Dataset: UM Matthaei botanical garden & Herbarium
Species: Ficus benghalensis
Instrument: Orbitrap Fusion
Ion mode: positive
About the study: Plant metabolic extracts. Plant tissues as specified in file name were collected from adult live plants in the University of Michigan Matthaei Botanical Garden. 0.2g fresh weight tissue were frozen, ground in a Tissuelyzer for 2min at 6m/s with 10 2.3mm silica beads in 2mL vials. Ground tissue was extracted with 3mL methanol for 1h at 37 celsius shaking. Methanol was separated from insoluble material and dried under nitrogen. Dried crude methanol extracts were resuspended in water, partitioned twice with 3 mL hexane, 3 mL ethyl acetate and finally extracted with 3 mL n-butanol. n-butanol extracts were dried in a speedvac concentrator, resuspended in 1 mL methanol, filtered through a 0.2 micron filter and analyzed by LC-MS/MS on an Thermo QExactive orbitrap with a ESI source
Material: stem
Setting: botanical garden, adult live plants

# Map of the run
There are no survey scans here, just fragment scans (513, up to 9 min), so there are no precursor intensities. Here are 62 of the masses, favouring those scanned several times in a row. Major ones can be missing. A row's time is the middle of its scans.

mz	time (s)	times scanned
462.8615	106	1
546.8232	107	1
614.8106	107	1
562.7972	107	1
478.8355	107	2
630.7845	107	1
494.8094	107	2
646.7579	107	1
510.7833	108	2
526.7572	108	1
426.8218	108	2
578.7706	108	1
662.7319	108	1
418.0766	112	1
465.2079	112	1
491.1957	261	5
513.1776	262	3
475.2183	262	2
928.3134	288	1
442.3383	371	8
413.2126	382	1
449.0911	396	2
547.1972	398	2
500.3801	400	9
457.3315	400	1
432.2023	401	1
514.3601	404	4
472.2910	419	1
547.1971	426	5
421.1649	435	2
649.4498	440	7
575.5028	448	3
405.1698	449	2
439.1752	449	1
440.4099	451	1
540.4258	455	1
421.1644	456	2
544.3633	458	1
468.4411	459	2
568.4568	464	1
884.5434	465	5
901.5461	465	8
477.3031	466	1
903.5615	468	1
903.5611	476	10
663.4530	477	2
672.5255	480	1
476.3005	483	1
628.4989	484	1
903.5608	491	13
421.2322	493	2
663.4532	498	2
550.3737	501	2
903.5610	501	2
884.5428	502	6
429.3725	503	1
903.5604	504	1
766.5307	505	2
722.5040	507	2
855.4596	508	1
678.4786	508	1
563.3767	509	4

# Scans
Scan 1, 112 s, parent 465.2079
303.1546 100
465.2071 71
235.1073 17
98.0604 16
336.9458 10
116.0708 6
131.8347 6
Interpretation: [M+H]+ of C19H32N2O11; a weak lead is COC1=C(NC(CCC(N)=O)COC2OC(CO)C(O)C(O)C2O)CC(O)(CO)CC1=O or something close to it.
Assigned peaks: m/z 98.0604 C5H8NO+; m/z 116.0708 C5H10NO2+; m/z 235.1073 C12H15N2O3+; m/z 303.1546 C13H23N2O6+ loss of C6H10O5; m/z 465.2071 C19H33N2O11+ (precursor)
Structure candidates for C19H32N2O11 [M+H]+, most likely first: COC1=C(NC(CCC(N)=O)COC2OC(CO)C(O)C(O)C2O)CC(O)(CO)CC1=O 0.38; COC1=C(NC(CCC(N)=O)COC2C(CO)OC(O)C(O)C2O)CC(O)(CO)CC1=O 0.18; COC1=C(NC(CO)CCC(N)=O)CC(CO)(OC2C(CO)OC(O)C(O)C2O)CC1=O 0.03; not listed 0.41

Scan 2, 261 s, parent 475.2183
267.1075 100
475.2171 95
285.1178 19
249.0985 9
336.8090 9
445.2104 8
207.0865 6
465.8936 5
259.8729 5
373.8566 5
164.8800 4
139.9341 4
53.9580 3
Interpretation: Ion C22H35O11+, likely [M+H]+ of C22H34O11; structure open. A better scan would help confirm this.
Assigned peaks: m/z 207.0865 C8H15O6+; m/z 267.1075 C10H19O8+; m/z 285.1178 C10H21O9+ loss of C12H14O2; m/z 475.2171 C22H35O11+ (precursor)

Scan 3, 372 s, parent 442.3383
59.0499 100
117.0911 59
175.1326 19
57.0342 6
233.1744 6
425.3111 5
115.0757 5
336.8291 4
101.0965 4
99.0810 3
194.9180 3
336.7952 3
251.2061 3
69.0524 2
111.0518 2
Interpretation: Likely PPG (7), CC(O)COC(C)COC(C)COC(C)COC(C)COC(C)COC(C)CO (C21H44O8, [M+NH4]+). Likely class: Organooxygen compounds.
Assigned peaks: m/z 57.0342 C3H5O+; m/z 59.0499 C3H7O+; m/z 115.0757 C6H11O2+; m/z 117.0911 C6H13O2+; m/z 175.1326 C9H19O3+; m/z 233.1744 C12H25O4+; m/z 425.3111 C21H45O8+ loss of NH3
Structure candidates for C21H44O8 [M+NH4]+, most likely first: PPG (7), CC(O)COC(C)COC(C)COC(C)COC(C)COC(C)COC(C)CO 0.86; CC(O)COCC(C)OCC(C)OCC(C)OCC(C)OCC(C)OCC(C)O 0.03; not listed 0.11

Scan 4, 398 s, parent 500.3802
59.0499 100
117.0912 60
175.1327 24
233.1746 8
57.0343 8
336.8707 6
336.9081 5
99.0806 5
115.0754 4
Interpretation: Likely PPG (8), CC(O)COC(C)COC(C)COC(C)COC(C)COC(C)COC(C)COC(C)CO (C24H50O9, [M+NH4]+). Likely class: Organooxygen compounds.
Assigned peaks: m/z 57.0343 C3H5O+; m/z 59.0499 C3H7O+; m/z 99.0806 C6H11O+; m/z 115.0754 C6H11O2+; m/z 117.0912 C6H13O2+; m/z 175.1327 C9H19O3+; m/z 233.1746 C12H25O4+
Structure candidates for C24H50O9 [M+NH4]+, most likely first: PPG (8), CC(O)COC(C)COC(C)COC(C)COC(C)COC(C)COC(C)COC(C)CO 0.72; CC(O)COC(C)COC(C)COC(C)COCC(C)OCC(C)OCC(C)OCC(C)O 0.06; not listed 0.22

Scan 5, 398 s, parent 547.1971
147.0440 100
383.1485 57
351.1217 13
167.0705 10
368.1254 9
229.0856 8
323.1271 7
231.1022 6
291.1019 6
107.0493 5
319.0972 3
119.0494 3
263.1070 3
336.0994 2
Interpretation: Ion C31H31O9+, likely [M+H]+ of C31H30O9; structure open.
Assigned peaks: m/z 107.0493 C7H7O+; m/z 147.0440 C9H7O2+; m/z 167.0705 C9H11O3+; m/z 229.0856 C14H13O3+; m/z 231.1022 C14H15O3+; m/z 291.1019 C19H15O3+; m/z 323.1271 C20H19O4+; m/z 351.1217 C21H19O5+ loss of C10H12O4; m/z 383.1485 C22H23O6+ loss of C9H8O3

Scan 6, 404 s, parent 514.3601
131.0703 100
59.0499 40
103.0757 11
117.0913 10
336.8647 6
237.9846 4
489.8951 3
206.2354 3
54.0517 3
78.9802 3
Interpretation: Ion C24H52NO10+, likely [M+NH4]+ of C24H48O10; structure open.
Assigned peaks: m/z 59.0499 C3H7O+; m/z 103.0757 C5H11O2+; m/z 117.0913 C6H13O2+; m/z 131.0703 C6H11O3+
Structure candidates for C24H48O10 [M+NH4]+, most likely first: CC(O)COC(C)COC(C)COC(C)COC(C)COC(C)COC(C)COC(C)C(=O)O (in silico) 0.16; CC(O)COC(C)COC(C)COC(C)C(=O)OC(C)COC(C)COC(C)COC(C)CO 0.08; CC(O)COC(C)COC(C)COC(C)COC(C)COC(C)COC(C)COCCC(=O)O 0.04; not listed 0.72

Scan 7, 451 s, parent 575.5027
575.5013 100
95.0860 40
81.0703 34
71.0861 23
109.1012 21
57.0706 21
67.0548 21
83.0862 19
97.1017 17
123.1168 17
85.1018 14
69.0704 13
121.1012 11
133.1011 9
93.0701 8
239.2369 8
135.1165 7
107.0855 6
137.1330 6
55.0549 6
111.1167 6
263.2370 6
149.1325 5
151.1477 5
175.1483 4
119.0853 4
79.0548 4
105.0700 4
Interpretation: Ion C37H67O4+, likely [M+H-H2O]+ of C37H68O5; structure open. Likely class: Glycerolipids.
Assigned peaks: m/z 55.0549 C4H7+; m/z 57.0706 C4H9+; m/z 67.0548 C5H7+; m/z 69.0704 C5H9+; m/z 71.0861 C5H11+; m/z 79.0548 C6H7+; m/z 81.0703 C6H9+; m/z 83.0862 C6H11+; m/z 85.1018 C6H13+; m/z 93.0701 C7H9+; m/z 95.0860 C7H11+; m/z 97.1017 C7H13+; m/z 105.0700 C8H9+; m/z 107.0855 C8H11+; m/z 109.1012 C8H13+; m/z 111.1167 C8H15+; m/z 119.0853 C9H11+; m/z 121.1012 C9H13+; m/z 123.1168 C9H15+; m/z 133.1011 C10H13+; m/z 135.1165 C10H15+; m/z 137.1330 C10H17+; m/z 149.1325 C11H17+; m/z 151.1477 C11H19+; m/z 175.1483 C13H19+; m/z 239.2369 C16H31O+; m/z 263.2370 C18H31O+; m/z 575.5013 C37H67O4+ (precursor)

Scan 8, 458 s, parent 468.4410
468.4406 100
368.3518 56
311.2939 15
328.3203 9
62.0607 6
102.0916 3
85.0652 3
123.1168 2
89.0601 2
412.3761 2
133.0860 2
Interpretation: Likely CCCCCCCCCCCCCCCCCC(=O)OCCN1C(C)(C)CC(O)CC1(C)C or a close isomer (C29H57NO3, [M+H]+). Likely class: Fatty Acyls.
Assigned peaks: m/z 62.0607 C2H8NO+; m/z 85.0652 C5H9O+; m/z 102.0916 C5H12NO+; m/z 311.2939 C20H39O2+ loss of C9H19NO; m/z 328.3203 C20H42NO2+ loss of C9H16O; m/z 368.3518 C23H46NO2+ loss of C6H12O; m/z 468.4406 C29H58NO3+ (precursor)

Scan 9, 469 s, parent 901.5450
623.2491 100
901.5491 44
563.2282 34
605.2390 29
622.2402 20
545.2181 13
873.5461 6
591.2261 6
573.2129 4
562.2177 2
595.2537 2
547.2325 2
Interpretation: [M+H]+ of C55H72N4O7; a weak lead is C=CC1=C(C)C2=NC1=CC1=NC(=C(CC)C1=CO)C=c1[nH]c3c(c1C)C(=O)C(O)(C(=O)OC)C=3C1=NC(=C2)C(C)C1CCC(=O)OCC=C(C)CCCC(C)CCCC(C)CCCC(C)C or something close to it.
Assigned peaks: m/z 545.2181 C33H29N4O4+; m/z 563.2282 C33H31N4O5+; m/z 591.2261 C34H31N4O6+; m/z 605.2390 C35H33N4O6+; m/z 622.2402 C35H34N4O7+•; m/z 623.2491 C35H35N4O7+; m/z 901.5491 C55H73N4O7+ (precursor)

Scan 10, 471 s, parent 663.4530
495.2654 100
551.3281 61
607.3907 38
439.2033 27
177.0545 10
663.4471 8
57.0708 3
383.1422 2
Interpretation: [M+H]+ of Tris(2,4-di-tert-butylphenyl)phosphate (C42H63O4P); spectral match. CC(C)(C)c1ccc(OP(=O)(Oc2ccc(C(C)(C)C)cc2C(C)(C)C)Oc2ccc(C(C)(C)C)cc2C(C)(C)C)c(C(C)(C)C)c1. Belongs to Organic acids and derivatives / Organic phosphoric acids and derivatives.
Assigned peaks: m/z 383.1422 C22H24O4P+; m/z 439.2033 C26H32O4P+; m/z 495.2654 C30H40O4P+ loss of C12H24; m/z 551.3281 C34H48O4P+ loss of C8H16; m/z 607.3907 C38H56O4P+ loss of C4H8; m/z 663.4471 C42H64O4P+ (precursor)

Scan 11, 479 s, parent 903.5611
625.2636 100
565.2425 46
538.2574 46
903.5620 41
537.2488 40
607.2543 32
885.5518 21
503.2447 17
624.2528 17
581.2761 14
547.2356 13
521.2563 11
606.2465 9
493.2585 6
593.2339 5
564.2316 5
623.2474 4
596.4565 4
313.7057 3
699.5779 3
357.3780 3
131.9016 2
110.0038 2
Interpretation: [M+H]+ of C55H74N4O7; a weak lead is C=Cc1c(C)c2cc3nc(c4c5nc(cc6[nH]c(cc1[nH]2)c(C)c6CC)C(C)=C5C(=O)OC4(O)C(=O)OC)C(CCC(=O)OCC=C(C)CCCC(C)CCCC(C)CCCC(C)C)C3C or something close to it. Likely class: Tetrapyrroles and derivatives.
Assigned peaks: m/z 537.2488 C32H33N4O4+; m/z 547.2356 C33H31N4O4+; m/z 565.2425 C33H33N4O5+; m/z 581.2761 C34H37N4O5+; m/z 606.2465 C37H36NO7+; m/z 607.2543 C35H35N4O6+; m/z 623.2474 C35H35N4O7+; m/z 625.2636 C35H37N4O7+; m/z 885.5518 C55H73N4O6+ loss of H2O; m/z 903.5620 C55H75N4O7+ (precursor)

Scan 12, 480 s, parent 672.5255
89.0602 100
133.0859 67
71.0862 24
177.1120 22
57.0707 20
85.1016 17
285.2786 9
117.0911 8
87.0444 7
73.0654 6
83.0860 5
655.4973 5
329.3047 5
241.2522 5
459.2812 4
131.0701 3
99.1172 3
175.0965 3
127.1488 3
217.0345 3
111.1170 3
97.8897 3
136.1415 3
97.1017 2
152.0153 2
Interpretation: [M+NH4]+ of C34H70O11; a weak lead is CCCCCCCCCCCCCCOCCOCCOCCOCCOCCOCCOCCOCCOCCOCCO or something close to it. Likely class: Organooxygen compounds.
Assigned peaks: m/z 57.0707 C4H9+; m/z 71.0862 C5H11+; m/z 73.0654 C4H9O+; m/z 83.0860 C6H11+; m/z 85.1016 C6H13+; m/z 87.0444 C4H7O2+; m/z 89.0602 C4H9O2+; m/z 117.0911 C6H13O2+; m/z 133.0859 C6H13O3+; m/z 177.1120 C8H17O4+; m/z 241.2522 C16H33O+; m/z 285.2786 C18H37O2+; m/z 329.3047 C20H41O3+; m/z 655.4973 C34H71O11+ loss of NH3

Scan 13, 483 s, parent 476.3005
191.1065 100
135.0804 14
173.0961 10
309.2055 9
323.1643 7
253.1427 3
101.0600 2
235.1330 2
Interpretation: Likely CCCCOCCOCC(O)COc1ccc(C(C)(C)c2ccc(OCC3CO3)cc2)cc1 (C27H38O6, [M+NH4]+). Likely class: Benzene and substituted derivatives.
Assigned peaks: m/z 135.0804 C9H11O+; m/z 173.0961 C12H13O+; m/z 191.1065 C12H15O2+ (*C(C)(C)c1ccc(OCC2CO2)cc1); m/z 309.2055 C18H29O4+ (*C(C)(C)c1ccc(OCC(O)COCCOCCCC)cc1)
Structure candidates for C27H38O6 [M+NH4]+, most likely first: CCCCOCCOCC(O)COc1ccc(C(C)(C)c2ccc(OCC3CO3)cc2)cc1 0.78; not listed 0.22

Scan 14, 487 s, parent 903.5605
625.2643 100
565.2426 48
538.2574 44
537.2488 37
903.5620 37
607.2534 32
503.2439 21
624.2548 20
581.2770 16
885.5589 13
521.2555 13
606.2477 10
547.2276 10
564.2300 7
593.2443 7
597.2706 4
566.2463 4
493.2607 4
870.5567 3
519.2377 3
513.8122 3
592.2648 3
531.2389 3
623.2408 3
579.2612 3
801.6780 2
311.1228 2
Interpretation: [M+H]+ of C55H74N4O7; a weak lead is C=Cc1c(C)c2cc3nc(c4c5nc(cc6[nH]c(cc1[nH]2)c(C)c6CC)C(C)=C5C(=O)OC4(O)C(=O)OC)C(CCC(=O)OCC=C(C)CCCC(C)CCCC(C)CCCC(C)C)C3C or something close to it. Likely class: Tetrapyrroles and derivatives.
Assigned peaks: m/z 537.2488 C32H33N4O4+; m/z 565.2426 C33H33N4O5+; m/z 581.2770 C34H37N4O5+; m/z 597.2706 C34H37N4O6+; m/z 606.2477 C37H36NO7+; m/z 607.2534 C35H35N4O6+; m/z 625.2643 C35H37N4O7+; m/z 903.5620 C55H75N4O7+ (precursor)

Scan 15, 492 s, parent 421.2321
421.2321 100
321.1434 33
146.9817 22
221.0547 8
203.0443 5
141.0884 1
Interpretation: Ion C18H39NaO7P+, likely [M+Na]+ of C18H39O7P; structure open. Likely class: Organic phosphoric acids and derivatives.
Assigned peaks: m/z 146.9817 C2H5NaO4P+; m/z 203.0443 C6H13NaO4P+; m/z 221.0547 C6H15NaO5P+; m/z 321.1434 C12H27NaO6P+ loss of C6H12O; m/z 421.2321 C18H39NaO7P+ (precursor)
Structure candidates for C18H39O7P [M+Na]+, most likely first: Tri(butoxyethyl)phosphate, CCCCOCCOP(=O)(OCCOCCCC)OCCOCCCC 0.17; not listed 0.83

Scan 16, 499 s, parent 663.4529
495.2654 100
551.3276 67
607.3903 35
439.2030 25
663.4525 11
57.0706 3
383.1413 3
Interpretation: Tris(2,4-di-tert-butylphenyl)phosphate, C42H63O4P, [M+H]+, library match (level 2). SMILES c1(C(C)(C)C)ccc(OP(=O)(Oc2ccc(C(C)(C)C)cc2C(C)(C)C)Oc2ccc(C(C)(C)C)cc2C(C)(C)C)c(C(C)(C)C)c1. (Organic acids and derivatives / Organic phosphoric acids and derivatives).
Assigned peaks: m/z 383.1413 C22H24O4P+; m/z 439.2030 C26H32O4P+; m/z 495.2654 C30H40O4P+ loss of C12H24; m/z 551.3276 C34H48O4P+ loss of C8H16; m/z 607.3903 C38H56O4P+ loss of C4H8; m/z 663.4525 C42H64O4P+ (precursor)

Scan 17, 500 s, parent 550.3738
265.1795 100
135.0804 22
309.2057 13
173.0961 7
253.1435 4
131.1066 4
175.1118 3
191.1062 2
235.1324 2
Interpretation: [M+NH4]+ of C31H48O7; best candidate, uncertain: CCCCOCCOCC(O)COc1ccc(C(C)(C)c2ccc(OCC(O)COCCCC)cc2)cc1. Likely class: Benzene and substituted derivatives.
Assigned peaks: m/z 135.0804 C9H11O+; m/z 173.0961 C12H13O+; m/z 253.1435 C14H21O4+; m/z 265.1795 C16H25O3+; m/z 309.2057 C18H29O4+
Structure candidates for C31H48O7 [M+NH4]+, most likely first: CCCCOCCOCC(O)COc1ccc(C(C)(C)c2ccc(OCC(O)COCCCC)cc2)cc1 0.65; CC(C)COCCOCC(O)COc1ccc(C(C)(C)c2ccc(OCC(O)COCC(C)C)cc2)cc1 (in silico) 0.03; not listed 0.32

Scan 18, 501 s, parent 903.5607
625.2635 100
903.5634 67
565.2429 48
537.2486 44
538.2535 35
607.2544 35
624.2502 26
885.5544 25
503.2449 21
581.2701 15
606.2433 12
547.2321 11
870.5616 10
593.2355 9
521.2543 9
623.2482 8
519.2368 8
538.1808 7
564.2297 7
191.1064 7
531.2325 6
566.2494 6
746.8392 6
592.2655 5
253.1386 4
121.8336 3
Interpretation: [M+H]+ of C55H74N4O7; a weak lead is C=Cc1c(C)c2cc3nc(c4c5nc(cc6[nH]c(cc1[nH]2)c(C)c6CC)C(C)=C5C(=O)OC4(O)C(=O)OC)C(CCC(=O)OCC=C(C)CCCC(C)CCCC(C)CCCC(C)C)C3C or something close to it. Likely class: Tetrapyrroles and derivatives.
Assigned peaks: m/z 191.1064 C12H15O2+; m/z 519.2368 C31H35O7+; m/z 537.2486 C32H33N4O4+; m/z 538.2535 C29H36N3O7+; m/z 565.2429 C33H33N4O5+; m/z 607.2544 C35H35N4O6+; m/z 623.2482 C35H35N4O7+; m/z 625.2635 C35H37N4O7+; m/z 885.5544 C55H73N4O6+ loss of H2O; m/z 903.5634 C55H75N4O7+ (precursor)

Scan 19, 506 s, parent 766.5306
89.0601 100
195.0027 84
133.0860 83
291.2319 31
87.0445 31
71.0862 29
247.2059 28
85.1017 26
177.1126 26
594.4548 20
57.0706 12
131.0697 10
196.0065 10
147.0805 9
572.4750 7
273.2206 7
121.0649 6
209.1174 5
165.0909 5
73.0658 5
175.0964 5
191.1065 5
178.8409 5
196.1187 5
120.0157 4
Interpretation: [M+NH4]+ of C39H72O13; a weak lead is CCCCCCCCCc1ccc(OCCOCCOCCOCCOCCOCCOCCOCCOCCOCCOCCOCCO)cc1 or something close to it. Likely class: Phenol ethers.
Assigned peaks: m/z 57.0706 C4H9+; m/z 71.0862 C5H11+; m/z 73.0658 C4H9O+; m/z 85.1017 C6H13+; m/z 87.0445 C4H7O2+; m/z 89.0601 C4H9O2+; m/z 121.0649 C8H9O+; m/z 131.0697 C6H11O3+; m/z 133.0860 C6H13O3+; m/z 147.0805 C10H11O+; m/z 165.0909 C10H13O2+; m/z 175.0964 C8H15O4+; m/z 177.1126 C8H17O4+; m/z 191.1065 C12H15O2+; m/z 196.1187 C7H18NO5+; m/z 209.1174 C12H17O3+; m/z 247.2059 C17H27O+; m/z 273.2206 C19H29O+; m/z 291.2319 C19H31O2+
Structure candidates for C39H72O13 [M+NH4]+, most likely first: CCCCCCCCCc1ccc(OCCOCCOCCOCCOCCOCCOCCOCCOCCOCCOCCOCCO)cc1 0.34; CCCCCCC(C)(C)c1ccc(OCCOCCOCCOCCOCCOCCOCCOCCOCCOCCOCCOCCO)cc1 0.10; CCC(C)CCC(CC)c1ccc(OCCOCCOCCOCCOCCOCCOCCOCCOCCOCCOCCOCCO)cc1 0.06; CCCCC(CCCC)c1ccc(OCCOCCOCCOCCOCCOCCOCCOCCOCCOCCOCCOCCO)cc1 0.03; not listed 0.47

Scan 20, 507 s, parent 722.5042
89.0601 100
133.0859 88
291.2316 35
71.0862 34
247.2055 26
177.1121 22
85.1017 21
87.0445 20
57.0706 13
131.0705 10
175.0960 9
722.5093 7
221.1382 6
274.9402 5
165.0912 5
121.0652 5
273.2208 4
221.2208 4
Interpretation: [M+NH4]+ of C37H68O12; a weak lead is CCCCCCCCCc1ccc(OCCOCCOCCOCCOCCOCCOCCOCCOCCOCCOCCO)cc1 or something close to it. Likely class: Phenol ethers.
Assigned peaks: m/z 57.0706 C4H9+; m/z 71.0862 C5H11+; m/z 85.1017 C6H13+; m/z 87.0445 C4H7O2+; m/z 89.0601 C4H9O2+; m/z 121.0652 C8H9O+; m/z 131.0705 C6H11O3+; m/z 133.0859 C6H13O3+; m/z 165.0912 C10H13O2+; m/z 175.0960 C8H15O4+; m/z 177.1121 C8H17O4+; m/z 221.1382 C10H21O5+; m/z 247.2055 C17H27O+; m/z 273.2208 C19H29O+; m/z 291.2316 C19H31O2+; m/z 722.5093 C37H72NO12+ (precursor)
Structure candidates for C37H68O12 [M+NH4]+, most likely first: CCCCCCCCCc1ccc(OCCOCCOCCOCCOCCOCCOCCOCCOCCOCCOCCO)cc1 0.37; CCCCCCC(C)(C)c1ccc(OCCOCCOCCOCCOCCOCCOCCOCCOCCOCCOCCO)cc1 0.11; CCC(C)CCC(CC)c1ccc(OCCOCCOCCOCCOCCOCCOCCOCCOCCOCCOCCO)cc1 0.06; not listed 0.46

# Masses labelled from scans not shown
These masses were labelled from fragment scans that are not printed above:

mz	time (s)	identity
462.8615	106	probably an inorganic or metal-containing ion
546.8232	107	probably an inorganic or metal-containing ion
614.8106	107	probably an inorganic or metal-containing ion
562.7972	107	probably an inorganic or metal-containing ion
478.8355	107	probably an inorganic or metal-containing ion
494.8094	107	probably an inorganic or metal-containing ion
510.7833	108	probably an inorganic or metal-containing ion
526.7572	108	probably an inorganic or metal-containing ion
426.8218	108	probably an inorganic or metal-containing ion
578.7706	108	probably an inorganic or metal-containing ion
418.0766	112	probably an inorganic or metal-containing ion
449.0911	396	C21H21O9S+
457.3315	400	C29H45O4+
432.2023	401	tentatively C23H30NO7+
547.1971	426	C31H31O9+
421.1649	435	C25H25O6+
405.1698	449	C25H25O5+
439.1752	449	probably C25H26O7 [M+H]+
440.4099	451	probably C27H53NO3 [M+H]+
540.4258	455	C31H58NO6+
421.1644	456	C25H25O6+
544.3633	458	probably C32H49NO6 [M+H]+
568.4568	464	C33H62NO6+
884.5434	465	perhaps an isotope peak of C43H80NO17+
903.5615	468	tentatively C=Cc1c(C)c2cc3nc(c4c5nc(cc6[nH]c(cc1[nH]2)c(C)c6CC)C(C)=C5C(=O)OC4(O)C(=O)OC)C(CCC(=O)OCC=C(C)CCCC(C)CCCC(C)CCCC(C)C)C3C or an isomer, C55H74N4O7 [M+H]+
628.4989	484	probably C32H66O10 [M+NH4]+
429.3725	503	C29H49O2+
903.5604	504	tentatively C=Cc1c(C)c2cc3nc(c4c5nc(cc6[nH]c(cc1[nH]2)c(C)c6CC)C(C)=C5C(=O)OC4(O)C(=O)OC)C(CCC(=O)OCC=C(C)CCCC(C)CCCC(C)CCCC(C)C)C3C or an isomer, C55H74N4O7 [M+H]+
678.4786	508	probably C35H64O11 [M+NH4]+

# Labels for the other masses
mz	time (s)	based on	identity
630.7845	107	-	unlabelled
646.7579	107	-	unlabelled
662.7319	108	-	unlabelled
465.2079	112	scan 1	tentatively COC1=C(NC(CCC(N)=O)COC2OC(CO)C(O)C(O)C2O)CC(O)(CO)CC1=O or an isomer, C19H32N2O11 [M+H]+
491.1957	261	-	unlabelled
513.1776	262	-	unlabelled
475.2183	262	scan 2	probably C22H34O11 [M+H]+
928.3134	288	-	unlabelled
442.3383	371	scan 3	likely PPG (7), C21H44O8 [M+NH4]+, usually a lab contaminant
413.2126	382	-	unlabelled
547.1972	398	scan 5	probably C31H30O9 [M+H]+
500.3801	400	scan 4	likely PPG (8), C24H50O9 [M+NH4]+, usually a lab contaminant
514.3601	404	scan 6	probably C24H48O10 [M+NH4]+
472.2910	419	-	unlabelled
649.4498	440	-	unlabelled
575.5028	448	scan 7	probably C37H68O5 [M+H-H2O]+
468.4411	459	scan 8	likely CCCCCCCCCCCCCCCCCC(=O)OCCN1C(C)(C)CC(O)CC1(C)C or an isomer, C29H57NO3 [M+H]+, usually a lab contaminant
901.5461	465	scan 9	tentatively C=CC1=C(C)C2=NC1=CC1=NC(=C(CC)C1=CO)C=c1[nH]c3c(c1C)C(=O)C(O)(C(=O)OC)C=3C1=NC(=C2)C(C)C1CCC(=O)OCC=C(C)CCCC(C)CCCC(C)CCCC(C)C or an isomer, C55H72N4O7 [M+H]+
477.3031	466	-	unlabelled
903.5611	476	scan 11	tentatively C=Cc1c(C)c2cc3nc(c4c5nc(cc6[nH]c(cc1[nH]2)c(C)c6CC)C(C)=C5C(=O)OC4(O)C(=O)OC)C(CCC(=O)OCC=C(C)CCCC(C)CCCC(C)CCCC(C)C)C3C or an isomer, C55H74N4O7 [M+H]+
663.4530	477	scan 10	putatively Tris(2,4-di-tert-butylphenyl)phosphate, C42H63O4P [M+H]+, usually a lab contaminant
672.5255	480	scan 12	tentatively CCCCCCCCCCCCCCOCCOCCOCCOCCOCCOCCOCCOCCOCCOCCO or an isomer, C34H70O11 [M+NH4]+, usually a lab contaminant
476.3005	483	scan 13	likely CCCCOCCOCC(O)COc1ccc(C(C)(C)c2ccc(OCC3CO3)cc2)cc1, C27H38O6 [M+NH4]+, usually a lab contaminant
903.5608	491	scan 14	tentatively C=Cc1c(C)c2cc3nc(c4c5nc(cc6[nH]c(cc1[nH]2)c(C)c6CC)C(C)=C5C(=O)OC4(O)C(=O)OC)C(CCC(=O)OCC=C(C)CCCC(C)CCCC(C)CCCC(C)C)C3C or an isomer, C55H74N4O7 [M+H]+
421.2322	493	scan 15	probably C18H39O7P [M+Na]+
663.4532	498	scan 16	putatively Tris(2,4-di-tert-butylphenyl)phosphate, C42H63O4P [M+H]+, usually a lab contaminant
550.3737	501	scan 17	tentatively CCCCOCCOCC(O)COc1ccc(C(C)(C)c2ccc(OCC(O)COCCCC)cc2)cc1, C31H48O7 [M+NH4]+, usually a lab contaminant
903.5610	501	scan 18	tentatively C=Cc1c(C)c2cc3nc(c4c5nc(cc6[nH]c(cc1[nH]2)c(C)c6CC)C(C)=C5C(=O)OC4(O)C(=O)OC)C(CCC(=O)OCC=C(C)CCCC(C)CCCC(C)CCCC(C)C)C3C or an isomer, C55H74N4O7 [M+H]+
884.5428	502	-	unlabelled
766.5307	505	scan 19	tentatively CCCCCCCCCc1ccc(OCCOCCOCCOCCOCCOCCOCCOCCOCCOCCOCCOCCO)cc1 or an isomer, C39H72O13 [M+NH4]+, usually a lab contaminant
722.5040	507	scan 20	tentatively CCCCCCCCCc1ccc(OCCOCCOCCOCCOCCOCCOCCOCCOCCOCCOCCO)cc1 or an isomer, C37H68O12 [M+NH4]+, usually a lab contaminant
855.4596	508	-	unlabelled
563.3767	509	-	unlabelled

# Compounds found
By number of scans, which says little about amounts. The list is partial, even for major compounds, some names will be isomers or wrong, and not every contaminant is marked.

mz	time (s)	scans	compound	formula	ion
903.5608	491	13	tentatively C=Cc1c(C)c2cc3nc(c4c5nc(cc6[nH]c(cc1[nH]2)c(C)c6CC)C(C)=C5C(=O)OC4(O)C(=O)OC)C(CCC(=O)OCC=C(C)CCCC(C)CCCC(C)CCCC(C)C)C3C or an isomer	C55H74N4O7	[M+H]+
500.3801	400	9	likely PPG (8), usually a lab contaminant	C24H50O9	[M+NH4]+
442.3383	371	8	likely PPG (7), usually a lab contaminant	C21H44O8	[M+NH4]+
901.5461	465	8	tentatively C=CC1=C(C)C2=NC1=CC1=NC(=C(CC)C1=CO)C=c1[nH]c3c(c1C)C(=O)C(O)(C(=O)OC)C=3C1=NC(=C2)C(C)C1CCC(=O)OCC=C(C)CCCC(C)CCCC(C)CCCC(C)C or an isomer	C55H72N4O7	[M+H]+
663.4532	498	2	putatively Tris(2,4-di-tert-butylphenyl)phosphate, usually a lab contaminant	C42H63O4P	[M+H]+
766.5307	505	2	tentatively CCCCCCCCCc1ccc(OCCOCCOCCOCCOCCOCCOCCOCCOCCOCCOCCOCCO)cc1 or an isomer, usually a lab contaminant	C39H72O13	[M+NH4]+
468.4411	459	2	likely CCCCCCCCCCCCCCCCCC(=O)OCCN1C(C)(C)CC(O)CC1(C)C or an isomer, usually a lab contaminant	C29H57NO3	[M+H]+
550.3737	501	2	tentatively CCCCOCCOCC(O)COc1ccc(C(C)(C)c2ccc(OCC(O)COCCCC)cc2)cc1, usually a lab contaminant	C31H48O7	[M+NH4]+
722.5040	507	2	tentatively CCCCCCCCCc1ccc(OCCOCCOCCOCCOCCOCCOCCOCCOCCOCCOCCO)cc1 or an isomer, usually a lab contaminant	C37H68O12	[M+NH4]+
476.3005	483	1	likely CCCCOCCOCC(O)COc1ccc(C(C)(C)c2ccc(OCC3CO3)cc2)cc1, usually a lab contaminant	C27H38O6	[M+NH4]+
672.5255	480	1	tentatively CCCCCCCCCCCCCCOCCOCCOCCOCCOCCOCCOCCOCCOCCOCCO or an isomer, usually a lab contaminant	C34H70O11	[M+NH4]+
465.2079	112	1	tentatively COC1=C(NC(CCC(N)=O)COC2OC(CO)C(O)C(O)C2O)CC(O)(CO)CC1=O or an isomer	C19H32N2O11	[M+H]+